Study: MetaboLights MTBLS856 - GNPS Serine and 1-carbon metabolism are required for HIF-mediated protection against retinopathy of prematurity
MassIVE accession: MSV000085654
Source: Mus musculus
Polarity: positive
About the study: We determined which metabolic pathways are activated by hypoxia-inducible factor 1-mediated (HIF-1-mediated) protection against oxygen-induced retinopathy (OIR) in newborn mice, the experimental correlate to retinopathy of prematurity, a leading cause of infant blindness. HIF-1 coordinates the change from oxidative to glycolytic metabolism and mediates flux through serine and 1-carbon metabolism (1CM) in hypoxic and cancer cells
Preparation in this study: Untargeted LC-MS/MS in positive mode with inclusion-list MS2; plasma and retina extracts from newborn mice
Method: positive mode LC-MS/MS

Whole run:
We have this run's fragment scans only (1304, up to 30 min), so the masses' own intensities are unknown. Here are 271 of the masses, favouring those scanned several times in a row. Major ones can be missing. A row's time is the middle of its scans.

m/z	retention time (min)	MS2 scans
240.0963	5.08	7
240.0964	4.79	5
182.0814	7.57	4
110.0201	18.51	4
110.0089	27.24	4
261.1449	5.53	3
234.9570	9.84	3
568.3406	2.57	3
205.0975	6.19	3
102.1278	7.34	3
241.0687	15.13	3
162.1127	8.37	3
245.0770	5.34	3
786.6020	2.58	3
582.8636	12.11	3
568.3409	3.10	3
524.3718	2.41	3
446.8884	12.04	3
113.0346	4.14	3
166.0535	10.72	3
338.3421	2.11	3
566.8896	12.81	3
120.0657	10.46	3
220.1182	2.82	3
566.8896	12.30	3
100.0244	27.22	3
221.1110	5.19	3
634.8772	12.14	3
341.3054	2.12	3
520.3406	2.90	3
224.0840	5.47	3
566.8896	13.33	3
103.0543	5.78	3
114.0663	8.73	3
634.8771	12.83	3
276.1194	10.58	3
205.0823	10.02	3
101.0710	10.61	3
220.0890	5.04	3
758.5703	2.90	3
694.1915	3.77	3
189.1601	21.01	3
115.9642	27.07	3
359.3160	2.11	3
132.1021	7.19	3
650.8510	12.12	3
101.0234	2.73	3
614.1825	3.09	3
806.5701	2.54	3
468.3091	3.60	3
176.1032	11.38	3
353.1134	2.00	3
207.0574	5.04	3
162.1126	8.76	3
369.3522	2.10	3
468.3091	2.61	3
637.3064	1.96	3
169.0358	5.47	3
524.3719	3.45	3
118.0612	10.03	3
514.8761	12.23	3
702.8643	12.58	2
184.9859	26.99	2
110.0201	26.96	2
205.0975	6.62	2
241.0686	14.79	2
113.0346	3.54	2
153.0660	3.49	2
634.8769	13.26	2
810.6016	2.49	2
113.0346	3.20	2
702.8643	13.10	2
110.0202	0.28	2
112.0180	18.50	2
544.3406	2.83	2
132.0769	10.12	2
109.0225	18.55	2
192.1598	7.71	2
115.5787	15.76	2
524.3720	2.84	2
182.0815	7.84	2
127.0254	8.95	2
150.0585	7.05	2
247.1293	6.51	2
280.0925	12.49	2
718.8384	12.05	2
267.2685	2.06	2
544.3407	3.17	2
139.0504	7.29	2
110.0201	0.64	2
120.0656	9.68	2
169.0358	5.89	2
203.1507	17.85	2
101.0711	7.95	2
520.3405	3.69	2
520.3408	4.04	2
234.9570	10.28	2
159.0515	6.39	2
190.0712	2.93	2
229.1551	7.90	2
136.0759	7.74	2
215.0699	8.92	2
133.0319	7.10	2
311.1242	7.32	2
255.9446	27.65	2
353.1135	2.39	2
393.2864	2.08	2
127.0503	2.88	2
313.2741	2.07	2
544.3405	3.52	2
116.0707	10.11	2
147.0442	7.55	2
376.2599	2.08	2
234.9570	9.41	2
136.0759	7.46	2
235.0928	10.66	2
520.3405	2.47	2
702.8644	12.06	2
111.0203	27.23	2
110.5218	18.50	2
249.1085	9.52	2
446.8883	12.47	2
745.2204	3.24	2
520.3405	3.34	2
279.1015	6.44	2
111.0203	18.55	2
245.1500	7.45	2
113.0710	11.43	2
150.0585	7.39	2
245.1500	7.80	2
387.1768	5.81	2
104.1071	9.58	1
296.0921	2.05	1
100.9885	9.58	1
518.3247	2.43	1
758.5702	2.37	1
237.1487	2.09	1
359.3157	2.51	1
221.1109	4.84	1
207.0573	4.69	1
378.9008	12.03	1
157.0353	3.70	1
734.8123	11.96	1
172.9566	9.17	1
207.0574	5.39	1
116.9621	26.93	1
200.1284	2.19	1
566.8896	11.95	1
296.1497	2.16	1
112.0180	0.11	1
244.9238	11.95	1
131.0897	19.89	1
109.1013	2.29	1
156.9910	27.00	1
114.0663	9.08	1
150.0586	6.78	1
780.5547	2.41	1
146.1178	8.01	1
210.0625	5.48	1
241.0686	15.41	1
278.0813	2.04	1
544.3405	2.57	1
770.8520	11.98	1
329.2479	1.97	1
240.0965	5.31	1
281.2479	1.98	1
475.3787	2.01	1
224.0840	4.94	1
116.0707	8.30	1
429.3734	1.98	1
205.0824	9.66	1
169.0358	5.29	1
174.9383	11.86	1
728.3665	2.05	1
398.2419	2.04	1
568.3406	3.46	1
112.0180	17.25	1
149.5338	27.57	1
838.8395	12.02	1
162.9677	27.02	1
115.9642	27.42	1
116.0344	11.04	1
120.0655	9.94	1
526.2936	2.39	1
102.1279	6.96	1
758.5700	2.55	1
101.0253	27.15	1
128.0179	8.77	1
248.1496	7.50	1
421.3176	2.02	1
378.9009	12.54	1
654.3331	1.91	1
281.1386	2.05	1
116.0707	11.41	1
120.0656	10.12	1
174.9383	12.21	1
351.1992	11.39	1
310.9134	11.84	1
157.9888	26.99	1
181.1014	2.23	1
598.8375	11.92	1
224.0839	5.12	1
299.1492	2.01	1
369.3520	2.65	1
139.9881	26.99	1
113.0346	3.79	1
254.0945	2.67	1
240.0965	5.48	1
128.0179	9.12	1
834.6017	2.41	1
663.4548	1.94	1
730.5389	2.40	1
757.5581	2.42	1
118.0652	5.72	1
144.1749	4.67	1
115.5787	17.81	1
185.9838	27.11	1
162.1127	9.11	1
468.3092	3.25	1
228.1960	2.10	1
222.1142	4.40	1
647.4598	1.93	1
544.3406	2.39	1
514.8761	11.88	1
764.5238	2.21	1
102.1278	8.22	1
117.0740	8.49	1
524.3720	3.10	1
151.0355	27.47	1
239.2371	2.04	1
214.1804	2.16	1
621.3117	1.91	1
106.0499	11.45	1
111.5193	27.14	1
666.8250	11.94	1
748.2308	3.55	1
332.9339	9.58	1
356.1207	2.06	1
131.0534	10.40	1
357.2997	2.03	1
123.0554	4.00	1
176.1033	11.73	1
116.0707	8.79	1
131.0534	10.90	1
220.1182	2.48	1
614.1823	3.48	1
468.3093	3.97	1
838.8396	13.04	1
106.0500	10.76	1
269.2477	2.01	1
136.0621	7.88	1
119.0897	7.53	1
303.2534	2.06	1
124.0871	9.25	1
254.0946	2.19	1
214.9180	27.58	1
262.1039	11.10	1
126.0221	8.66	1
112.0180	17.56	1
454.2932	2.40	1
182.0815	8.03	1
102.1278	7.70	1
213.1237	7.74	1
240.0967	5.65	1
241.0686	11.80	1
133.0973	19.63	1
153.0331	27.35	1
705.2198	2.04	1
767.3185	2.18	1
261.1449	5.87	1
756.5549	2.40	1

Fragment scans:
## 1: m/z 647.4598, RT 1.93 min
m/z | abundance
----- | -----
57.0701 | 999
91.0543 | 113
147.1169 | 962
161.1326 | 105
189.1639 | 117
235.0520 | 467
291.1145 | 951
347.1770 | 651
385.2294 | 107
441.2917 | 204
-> [M+H]+ of C42H63O3P; best candidate, uncertain: Irgafos 168, CC(C)(C)c1ccc(OP(Oc2ccc(C(C)(C)C)cc2C(C)(C)C)Oc2ccc(C(C)(C)C)cc2C(C)(C)C)c(C(C)(C)C)c1. Class: Benzene and substituted derivatives.
Possible structures for C42H63O3P [M+H]+ (probability):
- Irgafos 168, CC(C)(C)c1ccc(OP(Oc2ccc(C(C)(C)C)cc2C(C)(C)C)Oc2ccc(C(C)(C)C)cc2C(C)(C)C)c(C(C)(C)C)c1 0.51
- tris(3,5-ditert-butylphenyl) phosphite, CC(C)(C)c1cc(OP(Oc2cc(C(C)(C)C)cc(C(C)(C)C)c2)Oc2cc(C(C)(C)C)cc(C(C)(C)C)c2)cc(C(C)(C)C)c1 0.07
- none of these 0.42

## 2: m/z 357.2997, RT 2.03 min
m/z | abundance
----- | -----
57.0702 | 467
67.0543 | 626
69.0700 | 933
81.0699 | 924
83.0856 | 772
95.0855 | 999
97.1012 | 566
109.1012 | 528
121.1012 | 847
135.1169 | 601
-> [M+H]+ of MG 18:1, C21H40O4.

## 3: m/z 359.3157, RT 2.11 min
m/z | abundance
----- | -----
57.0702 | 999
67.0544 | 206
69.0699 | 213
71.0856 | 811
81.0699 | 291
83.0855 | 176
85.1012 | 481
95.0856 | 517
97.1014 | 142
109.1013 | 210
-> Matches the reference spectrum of MG 18:0: C21H42O4, ion [M+H]+. Class: monoacylglycerol.

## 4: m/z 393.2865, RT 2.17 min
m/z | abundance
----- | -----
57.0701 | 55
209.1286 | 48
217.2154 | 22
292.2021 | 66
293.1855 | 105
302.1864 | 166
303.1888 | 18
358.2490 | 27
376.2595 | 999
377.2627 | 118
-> Neutral losses: NH3 to 376.2595. [M+NH4]+ of C21H33N3O3; best candidate, uncertain: CC(C)(C)C(=O)Nc1cc(NC(=O)C(C)(C)C)cc(NC(=O)C(C)(C)C)c1. Class: Benzene and substituted derivatives.
Possible structures for C21H33N3O3 [M+NH4]+ (probability):
- CC(C)(C)C(=O)Nc1cc(NC(=O)C(C)(C)C)cc(NC(=O)C(C)(C)C)c1 0.67
- N-[3,5-bis(2-methylbutanoylamino)phenyl]-2-methylbutanamide, CCC(C)C(=O)Nc1cc(NC(=O)C(C)CC)cc(NC(=O)C(C)CC)c1 0.05
- none of these 0.28

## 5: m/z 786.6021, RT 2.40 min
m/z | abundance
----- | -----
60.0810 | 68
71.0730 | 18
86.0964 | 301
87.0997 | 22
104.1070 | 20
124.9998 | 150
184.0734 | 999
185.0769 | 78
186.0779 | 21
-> Lipid: PC 36:2 (C44H84NO8P, [M+H]+).

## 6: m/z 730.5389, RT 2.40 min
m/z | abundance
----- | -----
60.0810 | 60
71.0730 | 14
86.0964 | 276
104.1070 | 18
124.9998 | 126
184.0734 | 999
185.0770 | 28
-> Fragment formulas: 184.0734 C5H15NO4P+, 86.0964 C5H12N+. Fragments are those of a phosphatidylcholine. Mass fits PC 32:2, C40H76NO8P, as [M+H]+.

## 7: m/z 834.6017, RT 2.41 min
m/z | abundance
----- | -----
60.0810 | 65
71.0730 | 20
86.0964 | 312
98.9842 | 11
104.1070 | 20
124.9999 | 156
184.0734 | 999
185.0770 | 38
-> Assigned product ions: 184.0734 C5H15NO4P+, 124.9999 C2H6O4P+, 86.0964 C5H12N+, 60.0810 C3H10N+. Level 3: PC 40:6 | C48H84NO8P | [M+H]+.

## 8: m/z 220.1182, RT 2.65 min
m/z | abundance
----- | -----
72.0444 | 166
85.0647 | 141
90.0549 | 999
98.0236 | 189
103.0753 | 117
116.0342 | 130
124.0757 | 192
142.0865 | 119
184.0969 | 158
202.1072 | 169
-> The precursor loses H2O (water) to 202.1072. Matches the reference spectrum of pantothenic acid. Formula C9H17NO5, ion [M+H]+, structure CC(C)(CO)C(O)C(=O)NCCC(=O)O. (Organic oxygen compounds > Organooxygen compounds)

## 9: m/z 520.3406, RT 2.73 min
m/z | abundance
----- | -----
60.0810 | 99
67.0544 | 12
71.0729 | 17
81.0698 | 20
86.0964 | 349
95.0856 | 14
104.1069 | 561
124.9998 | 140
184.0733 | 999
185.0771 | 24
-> Lipid: LPC 18:2 (C26H50NO7P, [M+H]+).

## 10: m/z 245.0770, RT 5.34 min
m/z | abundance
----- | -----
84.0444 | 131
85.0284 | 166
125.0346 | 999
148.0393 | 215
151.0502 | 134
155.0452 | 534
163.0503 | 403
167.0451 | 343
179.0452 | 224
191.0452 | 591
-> Putatively Pseudouridine (C9H12N2O6, [M+H]+): OCC1OC(c2cnc(O)nc2O)C(O)C1O. Class: Nucleosides, nucleotides, and analogues / Nucleoside and nucleotide analogues.

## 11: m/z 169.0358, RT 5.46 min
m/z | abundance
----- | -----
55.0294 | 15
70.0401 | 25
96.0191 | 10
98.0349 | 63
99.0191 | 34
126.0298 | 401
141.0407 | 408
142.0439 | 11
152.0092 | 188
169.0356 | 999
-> [M+H]+, C5H4N4O3, c12[nH]c(=O)[nH]c(=O)c1[nH]c(=O)[nH]2, Uric acid [level 2]. Belongs to Organoheterocyclic compounds > Imidazopyrimidines.

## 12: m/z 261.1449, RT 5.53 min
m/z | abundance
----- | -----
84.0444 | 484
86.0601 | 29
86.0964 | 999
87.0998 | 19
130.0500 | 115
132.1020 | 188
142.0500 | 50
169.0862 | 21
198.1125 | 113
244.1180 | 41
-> Level 2: gamma-Glutamylleucine | C11H20N2O5 | [M+H]+ | CC(C)CC(N=C(O)CCC(N)C(=O)O)C(=O)O Stereochemistry is not determined. Belongs to Organic acids and derivatives > Carboxylic acids and derivatives.

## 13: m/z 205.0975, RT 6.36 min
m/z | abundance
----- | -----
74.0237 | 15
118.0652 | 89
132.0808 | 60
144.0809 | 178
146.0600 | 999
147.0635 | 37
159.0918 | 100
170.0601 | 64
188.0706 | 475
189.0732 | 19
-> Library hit: Tryptophan; C11H12N2O2; [M+H]+; NC(Cc1c[nH]c2ccccc12)C(=O)O. Belongs to Organoheterocyclic compounds > Indoles and derivatives.

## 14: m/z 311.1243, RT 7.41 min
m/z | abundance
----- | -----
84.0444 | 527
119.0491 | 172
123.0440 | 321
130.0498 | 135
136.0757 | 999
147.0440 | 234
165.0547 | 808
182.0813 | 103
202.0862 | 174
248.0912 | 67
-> Characteristic ions: 136.0757 tyrosine immonium. [M+H]+, C14H18N2O6, NC(CCC(=O)NC(Cc1ccc(O)cc1)C(=O)O)C(=O)O, Glutamyltyrosine [level 2]. Compound class: Organic acids and derivatives > Carboxylic acids and derivatives.

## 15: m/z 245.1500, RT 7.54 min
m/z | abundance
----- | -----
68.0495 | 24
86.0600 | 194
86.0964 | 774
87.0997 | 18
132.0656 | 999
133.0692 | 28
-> Likely CC(C)CC(N)C(=O)N1CC(O)CC1C(=O)O or a close isomer (C11H20N2O4, [M+H]+). Class: Carboxylic acids and derivatives.

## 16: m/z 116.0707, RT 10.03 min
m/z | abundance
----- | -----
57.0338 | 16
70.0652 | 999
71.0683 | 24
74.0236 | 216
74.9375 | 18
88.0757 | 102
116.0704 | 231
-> Neutral losses: CO to 88.0757, C3H6 to 74.0236, CH2O2 to 70.0652. Likely Proline, O=C(O)C1CCCN1 or a close isomer (C5H9NO2, [M+H]+). Class: Carboxylic acids and derivatives.
Possible structures for C5H9NO2 [M+H]+ (probability):
- Proline, O=C(O)C1CCCN1 0.39
- none of these 0.61

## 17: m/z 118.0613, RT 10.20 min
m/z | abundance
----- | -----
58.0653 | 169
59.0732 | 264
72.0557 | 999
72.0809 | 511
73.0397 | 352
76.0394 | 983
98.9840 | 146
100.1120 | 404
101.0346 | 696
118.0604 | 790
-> Neutral losses: H3N (ammonia) to 101.0346. Glycocyamine, C3H7N3O2, [M+H]+, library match (level 2). SMILES N=C(N)NCC(=O)O. Compound class: Organic acids and derivatives / Carboxylic acids and derivatives.

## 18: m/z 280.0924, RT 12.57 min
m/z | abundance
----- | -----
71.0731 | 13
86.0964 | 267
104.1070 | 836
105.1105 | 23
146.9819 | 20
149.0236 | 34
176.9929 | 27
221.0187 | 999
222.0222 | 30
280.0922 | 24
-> Losses: C3H9N (trimethylamine) to 221.0187. Characteristic ions: 104.1070 choline. Neutral formula C8H20NO6P ([M+Na]+); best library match Glycero-3-phosphocholine, SMILES O(CC[N+](C)(C)C)P(=O)([O-])OCC(O)CO. Compound class: Lipids and lipid-like molecules / Glycerophospholipids.

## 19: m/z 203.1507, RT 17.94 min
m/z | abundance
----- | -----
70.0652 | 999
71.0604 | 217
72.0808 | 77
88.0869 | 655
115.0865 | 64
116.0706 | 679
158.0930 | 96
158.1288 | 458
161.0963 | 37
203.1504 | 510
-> Neutral losses: CH3NO to 158.1288. [M+H]+ of C8H18N4O2; best candidate, uncertain: Symmetric dimethylarginine, CN=C(NC)NCCCC(N)C(=O)O. Class: Carboxylic acids and derivatives.
Possible structures for C8H18N4O2 [M+H]+ (probability):
- Symmetric dimethylarginine, CN=C(NC)NCCCC(N)C(=O)O 0.53
- N,N-dimethylarginine, [H]N=C(NCCCC(N)C(=O)O)N(C)C 0.12
- none of these 0.35

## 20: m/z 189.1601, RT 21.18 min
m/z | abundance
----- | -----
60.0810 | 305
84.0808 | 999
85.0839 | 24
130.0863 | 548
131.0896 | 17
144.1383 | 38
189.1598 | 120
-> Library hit: Nepsilon,nepsilon,nepsilon-trimethyllysine; C9H20N2O2; [M+H]+; C[N+](C)(C)CCCCC(N)C(=O)[O-]. Compound class: Organic acids and derivatives > Carboxylic acids and derivatives.

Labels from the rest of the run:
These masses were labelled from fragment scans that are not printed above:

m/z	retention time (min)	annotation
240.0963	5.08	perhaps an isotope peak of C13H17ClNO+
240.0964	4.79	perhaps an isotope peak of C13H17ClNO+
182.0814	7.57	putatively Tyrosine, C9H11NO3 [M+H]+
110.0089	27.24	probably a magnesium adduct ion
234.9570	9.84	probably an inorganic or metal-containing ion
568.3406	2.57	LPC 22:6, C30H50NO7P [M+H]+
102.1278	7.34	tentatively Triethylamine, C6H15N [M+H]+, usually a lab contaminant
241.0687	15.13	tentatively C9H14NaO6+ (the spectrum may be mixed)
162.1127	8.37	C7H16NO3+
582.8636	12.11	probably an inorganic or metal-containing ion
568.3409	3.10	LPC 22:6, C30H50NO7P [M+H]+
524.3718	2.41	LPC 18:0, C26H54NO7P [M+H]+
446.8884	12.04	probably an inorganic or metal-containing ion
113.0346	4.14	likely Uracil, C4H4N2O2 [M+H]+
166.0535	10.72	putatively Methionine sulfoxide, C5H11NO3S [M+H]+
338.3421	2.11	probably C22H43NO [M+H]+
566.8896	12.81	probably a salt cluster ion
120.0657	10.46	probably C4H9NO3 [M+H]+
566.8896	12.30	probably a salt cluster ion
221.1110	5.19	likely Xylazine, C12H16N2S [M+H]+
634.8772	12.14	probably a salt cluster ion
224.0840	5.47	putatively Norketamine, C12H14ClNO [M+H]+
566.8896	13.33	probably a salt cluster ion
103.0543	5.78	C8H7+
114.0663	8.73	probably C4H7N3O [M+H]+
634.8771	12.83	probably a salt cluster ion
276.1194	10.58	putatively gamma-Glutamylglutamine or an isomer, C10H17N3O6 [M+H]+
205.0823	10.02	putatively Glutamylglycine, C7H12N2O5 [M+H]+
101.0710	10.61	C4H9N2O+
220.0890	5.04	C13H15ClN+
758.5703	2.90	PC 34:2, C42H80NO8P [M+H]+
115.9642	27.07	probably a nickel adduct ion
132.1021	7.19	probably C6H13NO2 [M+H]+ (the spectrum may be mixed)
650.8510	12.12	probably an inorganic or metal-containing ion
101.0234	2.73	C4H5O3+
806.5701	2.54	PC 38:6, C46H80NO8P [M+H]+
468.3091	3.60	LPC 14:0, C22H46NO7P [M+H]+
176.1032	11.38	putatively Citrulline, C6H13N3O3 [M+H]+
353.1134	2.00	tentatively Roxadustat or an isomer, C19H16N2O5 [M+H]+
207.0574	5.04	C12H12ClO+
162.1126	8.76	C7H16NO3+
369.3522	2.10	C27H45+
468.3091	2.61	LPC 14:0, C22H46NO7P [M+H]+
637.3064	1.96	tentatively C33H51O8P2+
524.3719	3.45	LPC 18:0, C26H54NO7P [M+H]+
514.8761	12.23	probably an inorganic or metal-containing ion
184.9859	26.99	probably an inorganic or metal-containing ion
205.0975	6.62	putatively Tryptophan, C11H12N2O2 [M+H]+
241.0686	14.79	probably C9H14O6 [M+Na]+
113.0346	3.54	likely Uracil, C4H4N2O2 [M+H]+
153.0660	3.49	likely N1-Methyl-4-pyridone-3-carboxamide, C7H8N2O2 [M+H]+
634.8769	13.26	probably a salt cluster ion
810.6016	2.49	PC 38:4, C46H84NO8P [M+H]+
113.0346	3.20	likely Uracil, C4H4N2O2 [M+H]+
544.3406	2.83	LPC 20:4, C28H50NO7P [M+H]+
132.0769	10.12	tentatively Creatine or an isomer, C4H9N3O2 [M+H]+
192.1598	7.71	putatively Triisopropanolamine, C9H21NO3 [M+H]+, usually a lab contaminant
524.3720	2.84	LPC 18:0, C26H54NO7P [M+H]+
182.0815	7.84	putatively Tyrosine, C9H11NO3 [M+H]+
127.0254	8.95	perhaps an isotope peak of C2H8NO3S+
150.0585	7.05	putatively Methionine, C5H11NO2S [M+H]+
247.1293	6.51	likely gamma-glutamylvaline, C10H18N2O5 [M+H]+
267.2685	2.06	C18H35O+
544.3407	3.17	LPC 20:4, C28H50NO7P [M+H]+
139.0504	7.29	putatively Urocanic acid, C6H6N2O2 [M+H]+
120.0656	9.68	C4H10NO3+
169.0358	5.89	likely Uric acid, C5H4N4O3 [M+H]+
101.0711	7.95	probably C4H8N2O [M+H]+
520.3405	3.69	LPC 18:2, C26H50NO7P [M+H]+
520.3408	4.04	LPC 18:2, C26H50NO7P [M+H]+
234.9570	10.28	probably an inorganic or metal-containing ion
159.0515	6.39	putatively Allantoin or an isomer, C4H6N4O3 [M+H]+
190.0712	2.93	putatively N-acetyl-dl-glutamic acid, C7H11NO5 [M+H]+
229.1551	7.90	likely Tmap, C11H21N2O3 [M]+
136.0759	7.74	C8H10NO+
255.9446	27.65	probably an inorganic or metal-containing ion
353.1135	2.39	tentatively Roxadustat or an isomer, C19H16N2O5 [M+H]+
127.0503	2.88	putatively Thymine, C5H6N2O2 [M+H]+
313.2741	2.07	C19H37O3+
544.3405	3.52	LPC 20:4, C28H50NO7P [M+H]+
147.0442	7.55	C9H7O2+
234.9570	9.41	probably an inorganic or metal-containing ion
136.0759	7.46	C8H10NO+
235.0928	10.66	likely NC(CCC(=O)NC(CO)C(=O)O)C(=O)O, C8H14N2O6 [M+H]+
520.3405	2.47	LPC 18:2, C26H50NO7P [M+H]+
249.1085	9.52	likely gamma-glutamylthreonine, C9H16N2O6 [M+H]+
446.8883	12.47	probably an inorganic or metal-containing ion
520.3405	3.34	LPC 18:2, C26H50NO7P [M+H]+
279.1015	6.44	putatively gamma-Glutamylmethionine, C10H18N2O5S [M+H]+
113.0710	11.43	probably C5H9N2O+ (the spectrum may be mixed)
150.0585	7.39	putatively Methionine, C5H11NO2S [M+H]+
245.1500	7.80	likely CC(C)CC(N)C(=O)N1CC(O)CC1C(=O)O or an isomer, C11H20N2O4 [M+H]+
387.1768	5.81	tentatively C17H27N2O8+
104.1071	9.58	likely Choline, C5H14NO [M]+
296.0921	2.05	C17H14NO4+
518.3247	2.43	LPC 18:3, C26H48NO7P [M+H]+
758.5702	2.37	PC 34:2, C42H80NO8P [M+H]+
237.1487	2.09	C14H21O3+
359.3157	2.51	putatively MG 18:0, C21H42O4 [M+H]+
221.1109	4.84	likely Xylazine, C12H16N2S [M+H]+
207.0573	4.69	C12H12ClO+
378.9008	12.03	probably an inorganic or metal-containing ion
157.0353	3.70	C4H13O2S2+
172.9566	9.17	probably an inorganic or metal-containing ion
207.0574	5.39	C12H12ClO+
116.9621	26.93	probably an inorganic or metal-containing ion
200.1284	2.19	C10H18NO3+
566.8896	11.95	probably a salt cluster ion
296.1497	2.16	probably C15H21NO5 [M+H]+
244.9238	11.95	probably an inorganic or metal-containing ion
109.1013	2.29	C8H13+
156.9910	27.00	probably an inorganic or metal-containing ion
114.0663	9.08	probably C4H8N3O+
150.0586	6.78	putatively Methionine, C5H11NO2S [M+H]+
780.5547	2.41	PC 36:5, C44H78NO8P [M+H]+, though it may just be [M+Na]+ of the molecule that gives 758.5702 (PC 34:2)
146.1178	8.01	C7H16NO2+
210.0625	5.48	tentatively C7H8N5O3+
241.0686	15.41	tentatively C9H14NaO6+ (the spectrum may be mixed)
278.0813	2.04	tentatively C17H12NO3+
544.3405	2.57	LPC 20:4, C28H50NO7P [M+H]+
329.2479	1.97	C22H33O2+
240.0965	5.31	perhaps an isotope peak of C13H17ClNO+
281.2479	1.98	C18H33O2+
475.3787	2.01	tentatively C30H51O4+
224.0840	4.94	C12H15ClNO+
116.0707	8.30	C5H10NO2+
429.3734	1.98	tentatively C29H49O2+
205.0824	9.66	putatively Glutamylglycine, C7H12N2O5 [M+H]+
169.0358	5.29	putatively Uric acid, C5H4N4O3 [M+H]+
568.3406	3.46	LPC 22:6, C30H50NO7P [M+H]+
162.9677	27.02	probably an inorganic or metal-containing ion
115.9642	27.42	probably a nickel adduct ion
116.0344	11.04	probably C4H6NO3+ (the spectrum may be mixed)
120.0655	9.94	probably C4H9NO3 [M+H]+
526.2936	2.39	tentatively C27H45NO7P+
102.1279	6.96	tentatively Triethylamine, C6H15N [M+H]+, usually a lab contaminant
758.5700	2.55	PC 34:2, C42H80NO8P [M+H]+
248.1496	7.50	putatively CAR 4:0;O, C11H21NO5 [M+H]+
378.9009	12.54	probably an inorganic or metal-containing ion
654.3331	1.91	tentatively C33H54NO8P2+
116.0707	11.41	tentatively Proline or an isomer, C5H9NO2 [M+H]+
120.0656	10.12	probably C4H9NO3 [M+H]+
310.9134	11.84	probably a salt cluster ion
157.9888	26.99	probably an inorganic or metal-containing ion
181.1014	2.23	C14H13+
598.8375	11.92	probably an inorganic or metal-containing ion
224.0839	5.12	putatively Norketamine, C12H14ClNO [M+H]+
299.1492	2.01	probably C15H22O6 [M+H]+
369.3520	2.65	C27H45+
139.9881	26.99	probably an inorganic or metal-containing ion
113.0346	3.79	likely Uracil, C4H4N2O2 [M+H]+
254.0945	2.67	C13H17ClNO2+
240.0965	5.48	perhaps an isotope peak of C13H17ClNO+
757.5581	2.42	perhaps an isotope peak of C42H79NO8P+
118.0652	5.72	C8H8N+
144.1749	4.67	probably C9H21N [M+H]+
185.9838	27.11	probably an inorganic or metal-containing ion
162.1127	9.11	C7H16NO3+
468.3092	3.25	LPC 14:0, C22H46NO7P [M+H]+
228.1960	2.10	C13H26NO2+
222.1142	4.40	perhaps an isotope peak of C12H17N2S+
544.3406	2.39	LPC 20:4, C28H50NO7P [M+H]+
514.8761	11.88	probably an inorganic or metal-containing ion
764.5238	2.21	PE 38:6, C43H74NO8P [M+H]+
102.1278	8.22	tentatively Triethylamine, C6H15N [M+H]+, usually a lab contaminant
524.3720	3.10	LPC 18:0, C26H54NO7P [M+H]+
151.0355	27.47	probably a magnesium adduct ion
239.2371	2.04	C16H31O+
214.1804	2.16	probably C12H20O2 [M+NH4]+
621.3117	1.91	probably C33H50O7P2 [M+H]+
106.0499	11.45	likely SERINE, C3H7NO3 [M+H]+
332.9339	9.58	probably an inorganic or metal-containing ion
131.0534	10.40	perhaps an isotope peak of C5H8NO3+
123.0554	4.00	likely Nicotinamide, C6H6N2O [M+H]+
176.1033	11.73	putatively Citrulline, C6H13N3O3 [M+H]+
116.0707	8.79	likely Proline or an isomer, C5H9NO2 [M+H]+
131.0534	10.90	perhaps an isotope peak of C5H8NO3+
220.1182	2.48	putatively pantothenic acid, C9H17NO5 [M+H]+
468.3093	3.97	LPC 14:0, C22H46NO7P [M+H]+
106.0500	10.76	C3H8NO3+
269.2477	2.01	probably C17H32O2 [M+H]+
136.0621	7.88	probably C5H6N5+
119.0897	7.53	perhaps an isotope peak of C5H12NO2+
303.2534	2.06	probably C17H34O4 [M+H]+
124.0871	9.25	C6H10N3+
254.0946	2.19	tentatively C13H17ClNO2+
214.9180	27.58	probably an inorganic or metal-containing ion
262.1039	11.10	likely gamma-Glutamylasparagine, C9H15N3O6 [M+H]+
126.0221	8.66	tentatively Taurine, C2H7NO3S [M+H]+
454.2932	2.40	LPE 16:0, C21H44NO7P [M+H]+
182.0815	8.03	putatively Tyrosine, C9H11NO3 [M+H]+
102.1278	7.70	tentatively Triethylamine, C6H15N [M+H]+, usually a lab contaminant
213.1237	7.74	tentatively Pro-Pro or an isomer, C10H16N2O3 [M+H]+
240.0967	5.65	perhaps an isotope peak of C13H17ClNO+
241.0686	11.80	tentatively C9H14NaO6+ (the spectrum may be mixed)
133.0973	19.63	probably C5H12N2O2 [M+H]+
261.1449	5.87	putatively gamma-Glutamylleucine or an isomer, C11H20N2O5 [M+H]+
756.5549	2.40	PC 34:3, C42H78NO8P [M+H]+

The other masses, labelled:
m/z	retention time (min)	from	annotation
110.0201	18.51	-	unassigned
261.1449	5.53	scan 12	putatively gamma-Glutamylleucine or an isomer, C11H20N2O5 [M+H]+
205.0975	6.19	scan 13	putatively Tryptophan, C11H12N2O2 [M+H]+
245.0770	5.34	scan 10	putatively Pseudouridine, C9H12N2O6 [M+H]+
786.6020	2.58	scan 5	PC 36:2, C44H84NO8P [M+H]+
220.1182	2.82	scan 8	putatively pantothenic acid, C9H17NO5 [M+H]+
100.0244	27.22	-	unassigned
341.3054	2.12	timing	probably [M+H-H2O]+ of the molecule that gives 359.3160 (putatively MG 18:0)
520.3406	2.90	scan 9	LPC 18:2, C26H50NO7P [M+H]+
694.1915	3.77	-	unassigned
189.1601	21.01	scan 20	putatively Nepsilon,nepsilon,nepsilon-trimethyllysine, C9H20N2O2 [M+H]+
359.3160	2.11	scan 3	putatively MG 18:0, C21H42O4 [M+H]+
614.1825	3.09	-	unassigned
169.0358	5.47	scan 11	putatively Uric acid, C5H4N4O3 [M+H]+
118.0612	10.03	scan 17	putatively Glycocyamine, C3H7N3O2 [M+H]+
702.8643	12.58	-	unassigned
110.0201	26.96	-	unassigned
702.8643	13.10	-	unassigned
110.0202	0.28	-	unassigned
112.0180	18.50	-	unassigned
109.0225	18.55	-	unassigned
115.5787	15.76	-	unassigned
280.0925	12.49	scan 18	putatively Glycero-3-phosphocholine, C8H20NO6P [M+Na]+
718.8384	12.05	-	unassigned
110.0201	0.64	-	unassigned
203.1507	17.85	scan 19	tentatively Symmetric dimethylarginine, C8H18N4O2 [M+H]+
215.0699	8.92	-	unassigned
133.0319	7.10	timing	probably [M+H-NH3]+ of the molecule that gives 150.0585 (putatively Methionine)
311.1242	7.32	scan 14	putatively Glutamyltyrosine, C14H18N2O6 [M+H]+
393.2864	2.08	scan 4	tentatively CC(C)(C)C(=O)Nc1cc(NC(=O)C(C)(C)C)cc(NC(=O)C(C)(C)C)c1, C21H33N3O3 [M+NH4]+, usually a lab contaminant
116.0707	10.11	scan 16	likely Proline or an isomer, C5H9NO2 [M+H]+
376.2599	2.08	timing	probably [M+H]+ of the molecule that gives 393.2864 (C21H33N3O3), usually a lab contaminant
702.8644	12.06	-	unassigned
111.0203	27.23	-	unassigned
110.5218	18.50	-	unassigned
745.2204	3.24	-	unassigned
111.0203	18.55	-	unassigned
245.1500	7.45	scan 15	likely CC(C)CC(N)C(=O)N1CC(O)CC1C(=O)O or an isomer, C11H20N2O4 [M+H]+
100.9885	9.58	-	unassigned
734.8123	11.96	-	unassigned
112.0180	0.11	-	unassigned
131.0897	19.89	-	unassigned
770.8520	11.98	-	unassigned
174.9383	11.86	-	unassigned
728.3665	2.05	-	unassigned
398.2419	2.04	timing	probably [M+Na]+ of the molecule that gives 393.2864 (C21H33N3O3), usually a lab contaminant
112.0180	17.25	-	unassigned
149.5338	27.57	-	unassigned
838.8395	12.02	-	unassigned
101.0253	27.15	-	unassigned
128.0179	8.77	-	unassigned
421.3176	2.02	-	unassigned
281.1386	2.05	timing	probably [M+H-H2O]+ of the molecule that gives 299.1492 (C15H22O6)
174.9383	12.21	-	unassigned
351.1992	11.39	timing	probably [2M+H]+ of the molecule that gives 176.1032 (putatively Citrulline)
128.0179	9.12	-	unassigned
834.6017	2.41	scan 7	PC 40:6, C48H84NO8P [M+H]+
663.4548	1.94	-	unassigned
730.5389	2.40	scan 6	PC 32:2, C40H76NO8P [M+H]+
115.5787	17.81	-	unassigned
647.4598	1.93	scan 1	tentatively Irgafos 168, C42H63O3P [M+H]+, usually a lab contaminant
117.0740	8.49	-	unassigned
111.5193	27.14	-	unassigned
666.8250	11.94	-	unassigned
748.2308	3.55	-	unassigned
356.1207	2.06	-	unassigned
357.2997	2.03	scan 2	MG 18:1, C21H40O4 [M+H]+
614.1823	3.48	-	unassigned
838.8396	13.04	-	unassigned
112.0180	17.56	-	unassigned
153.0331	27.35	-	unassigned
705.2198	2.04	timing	probably [2M+H]+ of the molecule that gives 353.1134 (tentatively Roxadustat or an isomer)
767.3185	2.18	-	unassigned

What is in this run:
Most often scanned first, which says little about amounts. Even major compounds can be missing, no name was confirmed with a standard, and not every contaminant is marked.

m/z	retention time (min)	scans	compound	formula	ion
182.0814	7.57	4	putatively Tyrosine	C9H11NO3	[M+H]+
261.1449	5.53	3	putatively gamma-Glutamylleucine or an isomer	C11H20N2O5	[M+H]+
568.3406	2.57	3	LPC 22:6	C30H50NO7P	[M+H]+
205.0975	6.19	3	putatively Tryptophan	C11H12N2O2	[M+H]+
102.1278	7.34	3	tentatively Triethylamine, usually a lab contaminant	C6H15N	[M+H]+
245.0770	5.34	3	putatively Pseudouridine	C9H12N2O6	[M+H]+
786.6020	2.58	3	PC 36:2	C44H84NO8P	[M+H]+
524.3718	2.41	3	LPC 18:0	C26H54NO7P	[M+H]+
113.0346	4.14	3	likely Uracil	C4H4N2O2	[M+H]+
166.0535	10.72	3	putatively Methionine sulfoxide	C5H11NO3S	[M+H]+
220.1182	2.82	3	putatively pantothenic acid	C9H17NO5	[M+H]+
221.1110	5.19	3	likely Xylazine	C12H16N2S	[M+H]+
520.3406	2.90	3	LPC 18:2	C26H50NO7P	[M+H]+
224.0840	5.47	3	putatively Norketamine	C12H14ClNO	[M+H]+
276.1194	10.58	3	putatively gamma-Glutamylglutamine or an isomer	C10H17N3O6	[M+H]+
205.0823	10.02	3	putatively Glutamylglycine	C7H12N2O5	[M+H]+
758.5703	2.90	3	PC 34:2	C42H80NO8P	[M+H]+
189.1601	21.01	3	putatively Nepsilon,nepsilon,nepsilon-trimethyllysine	C9H20N2O2	[M+H]+
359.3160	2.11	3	putatively MG 18:0	C21H42O4	[M+H]+
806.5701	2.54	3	PC 38:6	C46H80NO8P	[M+H]+
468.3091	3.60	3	LPC 14:0	C22H46NO7P	[M+H]+
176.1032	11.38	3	putatively Citrulline	C6H13N3O3	[M+H]+
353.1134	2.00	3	tentatively Roxadustat or an isomer	C19H16N2O5	[M+H]+
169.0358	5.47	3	putatively Uric acid	C5H4N4O3	[M+H]+
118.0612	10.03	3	putatively Glycocyamine	C3H7N3O2	[M+H]+
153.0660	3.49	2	likely N1-Methyl-4-pyridone-3-carboxamide	C7H8N2O2	[M+H]+
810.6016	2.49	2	PC 38:4	C46H84NO8P	[M+H]+
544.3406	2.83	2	LPC 20:4	C28H50NO7P	[M+H]+
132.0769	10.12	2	tentatively Creatine or an isomer	C4H9N3O2	[M+H]+
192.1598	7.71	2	putatively Triisopropanolamine, usually a lab contaminant	C9H21NO3	[M+H]+
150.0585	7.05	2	putatively Methionine	C5H11NO2S	[M+H]+
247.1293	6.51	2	likely gamma-glutamylvaline	C10H18N2O5	[M+H]+
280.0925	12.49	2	putatively Glycero-3-phosphocholine	C8H20NO6P	[M+Na]+
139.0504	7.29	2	putatively Urocanic acid	C6H6N2O2	[M+H]+
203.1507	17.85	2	tentatively Symmetric dimethylarginine	C8H18N4O2	[M+H]+
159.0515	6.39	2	putatively Allantoin or an isomer	C4H6N4O3	[M+H]+
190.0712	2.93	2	putatively N-acetyl-dl-glutamic acid	C7H11NO5	[M+H]+
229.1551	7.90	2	likely Tmap	C11H21N2O3	[M]+
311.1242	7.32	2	putatively Glutamyltyrosine	C14H18N2O6	[M+H]+
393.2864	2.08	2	tentatively CC(C)(C)C(=O)Nc1cc(NC(=O)C(C)(C)C)cc(NC(=O)C(C)(C)C)c1, usually a lab contaminant	C21H33N3O3	[M+NH4]+
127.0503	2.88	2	putatively Thymine	C5H6N2O2	[M+H]+
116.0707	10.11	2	likely Proline or an isomer	C5H9NO2	[M+H]+
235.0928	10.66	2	likely NC(CCC(=O)NC(CO)C(=O)O)C(=O)O	C8H14N2O6	[M+H]+
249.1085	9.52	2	likely gamma-glutamylthreonine	C9H16N2O6	[M+H]+
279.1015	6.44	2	putatively gamma-Glutamylmethionine	C10H18N2O5S	[M+H]+
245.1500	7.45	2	likely CC(C)CC(N)C(=O)N1CC(O)CC1C(=O)O or an isomer	C11H20N2O4	[M+H]+
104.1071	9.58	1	likely Choline	C5H14NO	[M]+
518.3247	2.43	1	LPC 18:3	C26H48NO7P	[M+H]+
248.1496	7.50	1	putatively CAR 4:0;O	C11H21NO5	[M+H]+
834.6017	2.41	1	PC 40:6	C48H84NO8P	[M+H]+
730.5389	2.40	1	PC 32:2	C40H76NO8P	[M+H]+
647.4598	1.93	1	tentatively Irgafos 168, usually a lab contaminant	C42H63O3P	[M+H]+
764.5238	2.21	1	PE 38:6	C43H74NO8P	[M+H]+
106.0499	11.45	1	likely SERINE	C3H7NO3	[M+H]+
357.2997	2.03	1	MG 18:1	C21H40O4	[M+H]+
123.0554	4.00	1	likely Nicotinamide	C6H6N2O	[M+H]+
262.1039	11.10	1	likely gamma-Glutamylasparagine	C9H15N3O6	[M+H]+
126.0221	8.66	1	tentatively Taurine	C2H7NO3S	[M+H]+
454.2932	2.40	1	LPE 16:0	C21H44NO7P	[M+H]+
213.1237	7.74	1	tentatively Pro-Pro or an isomer	C10H16N2O3	[M+H]+
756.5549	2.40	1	PC 34:3	C42H78NO8P	[M+H]+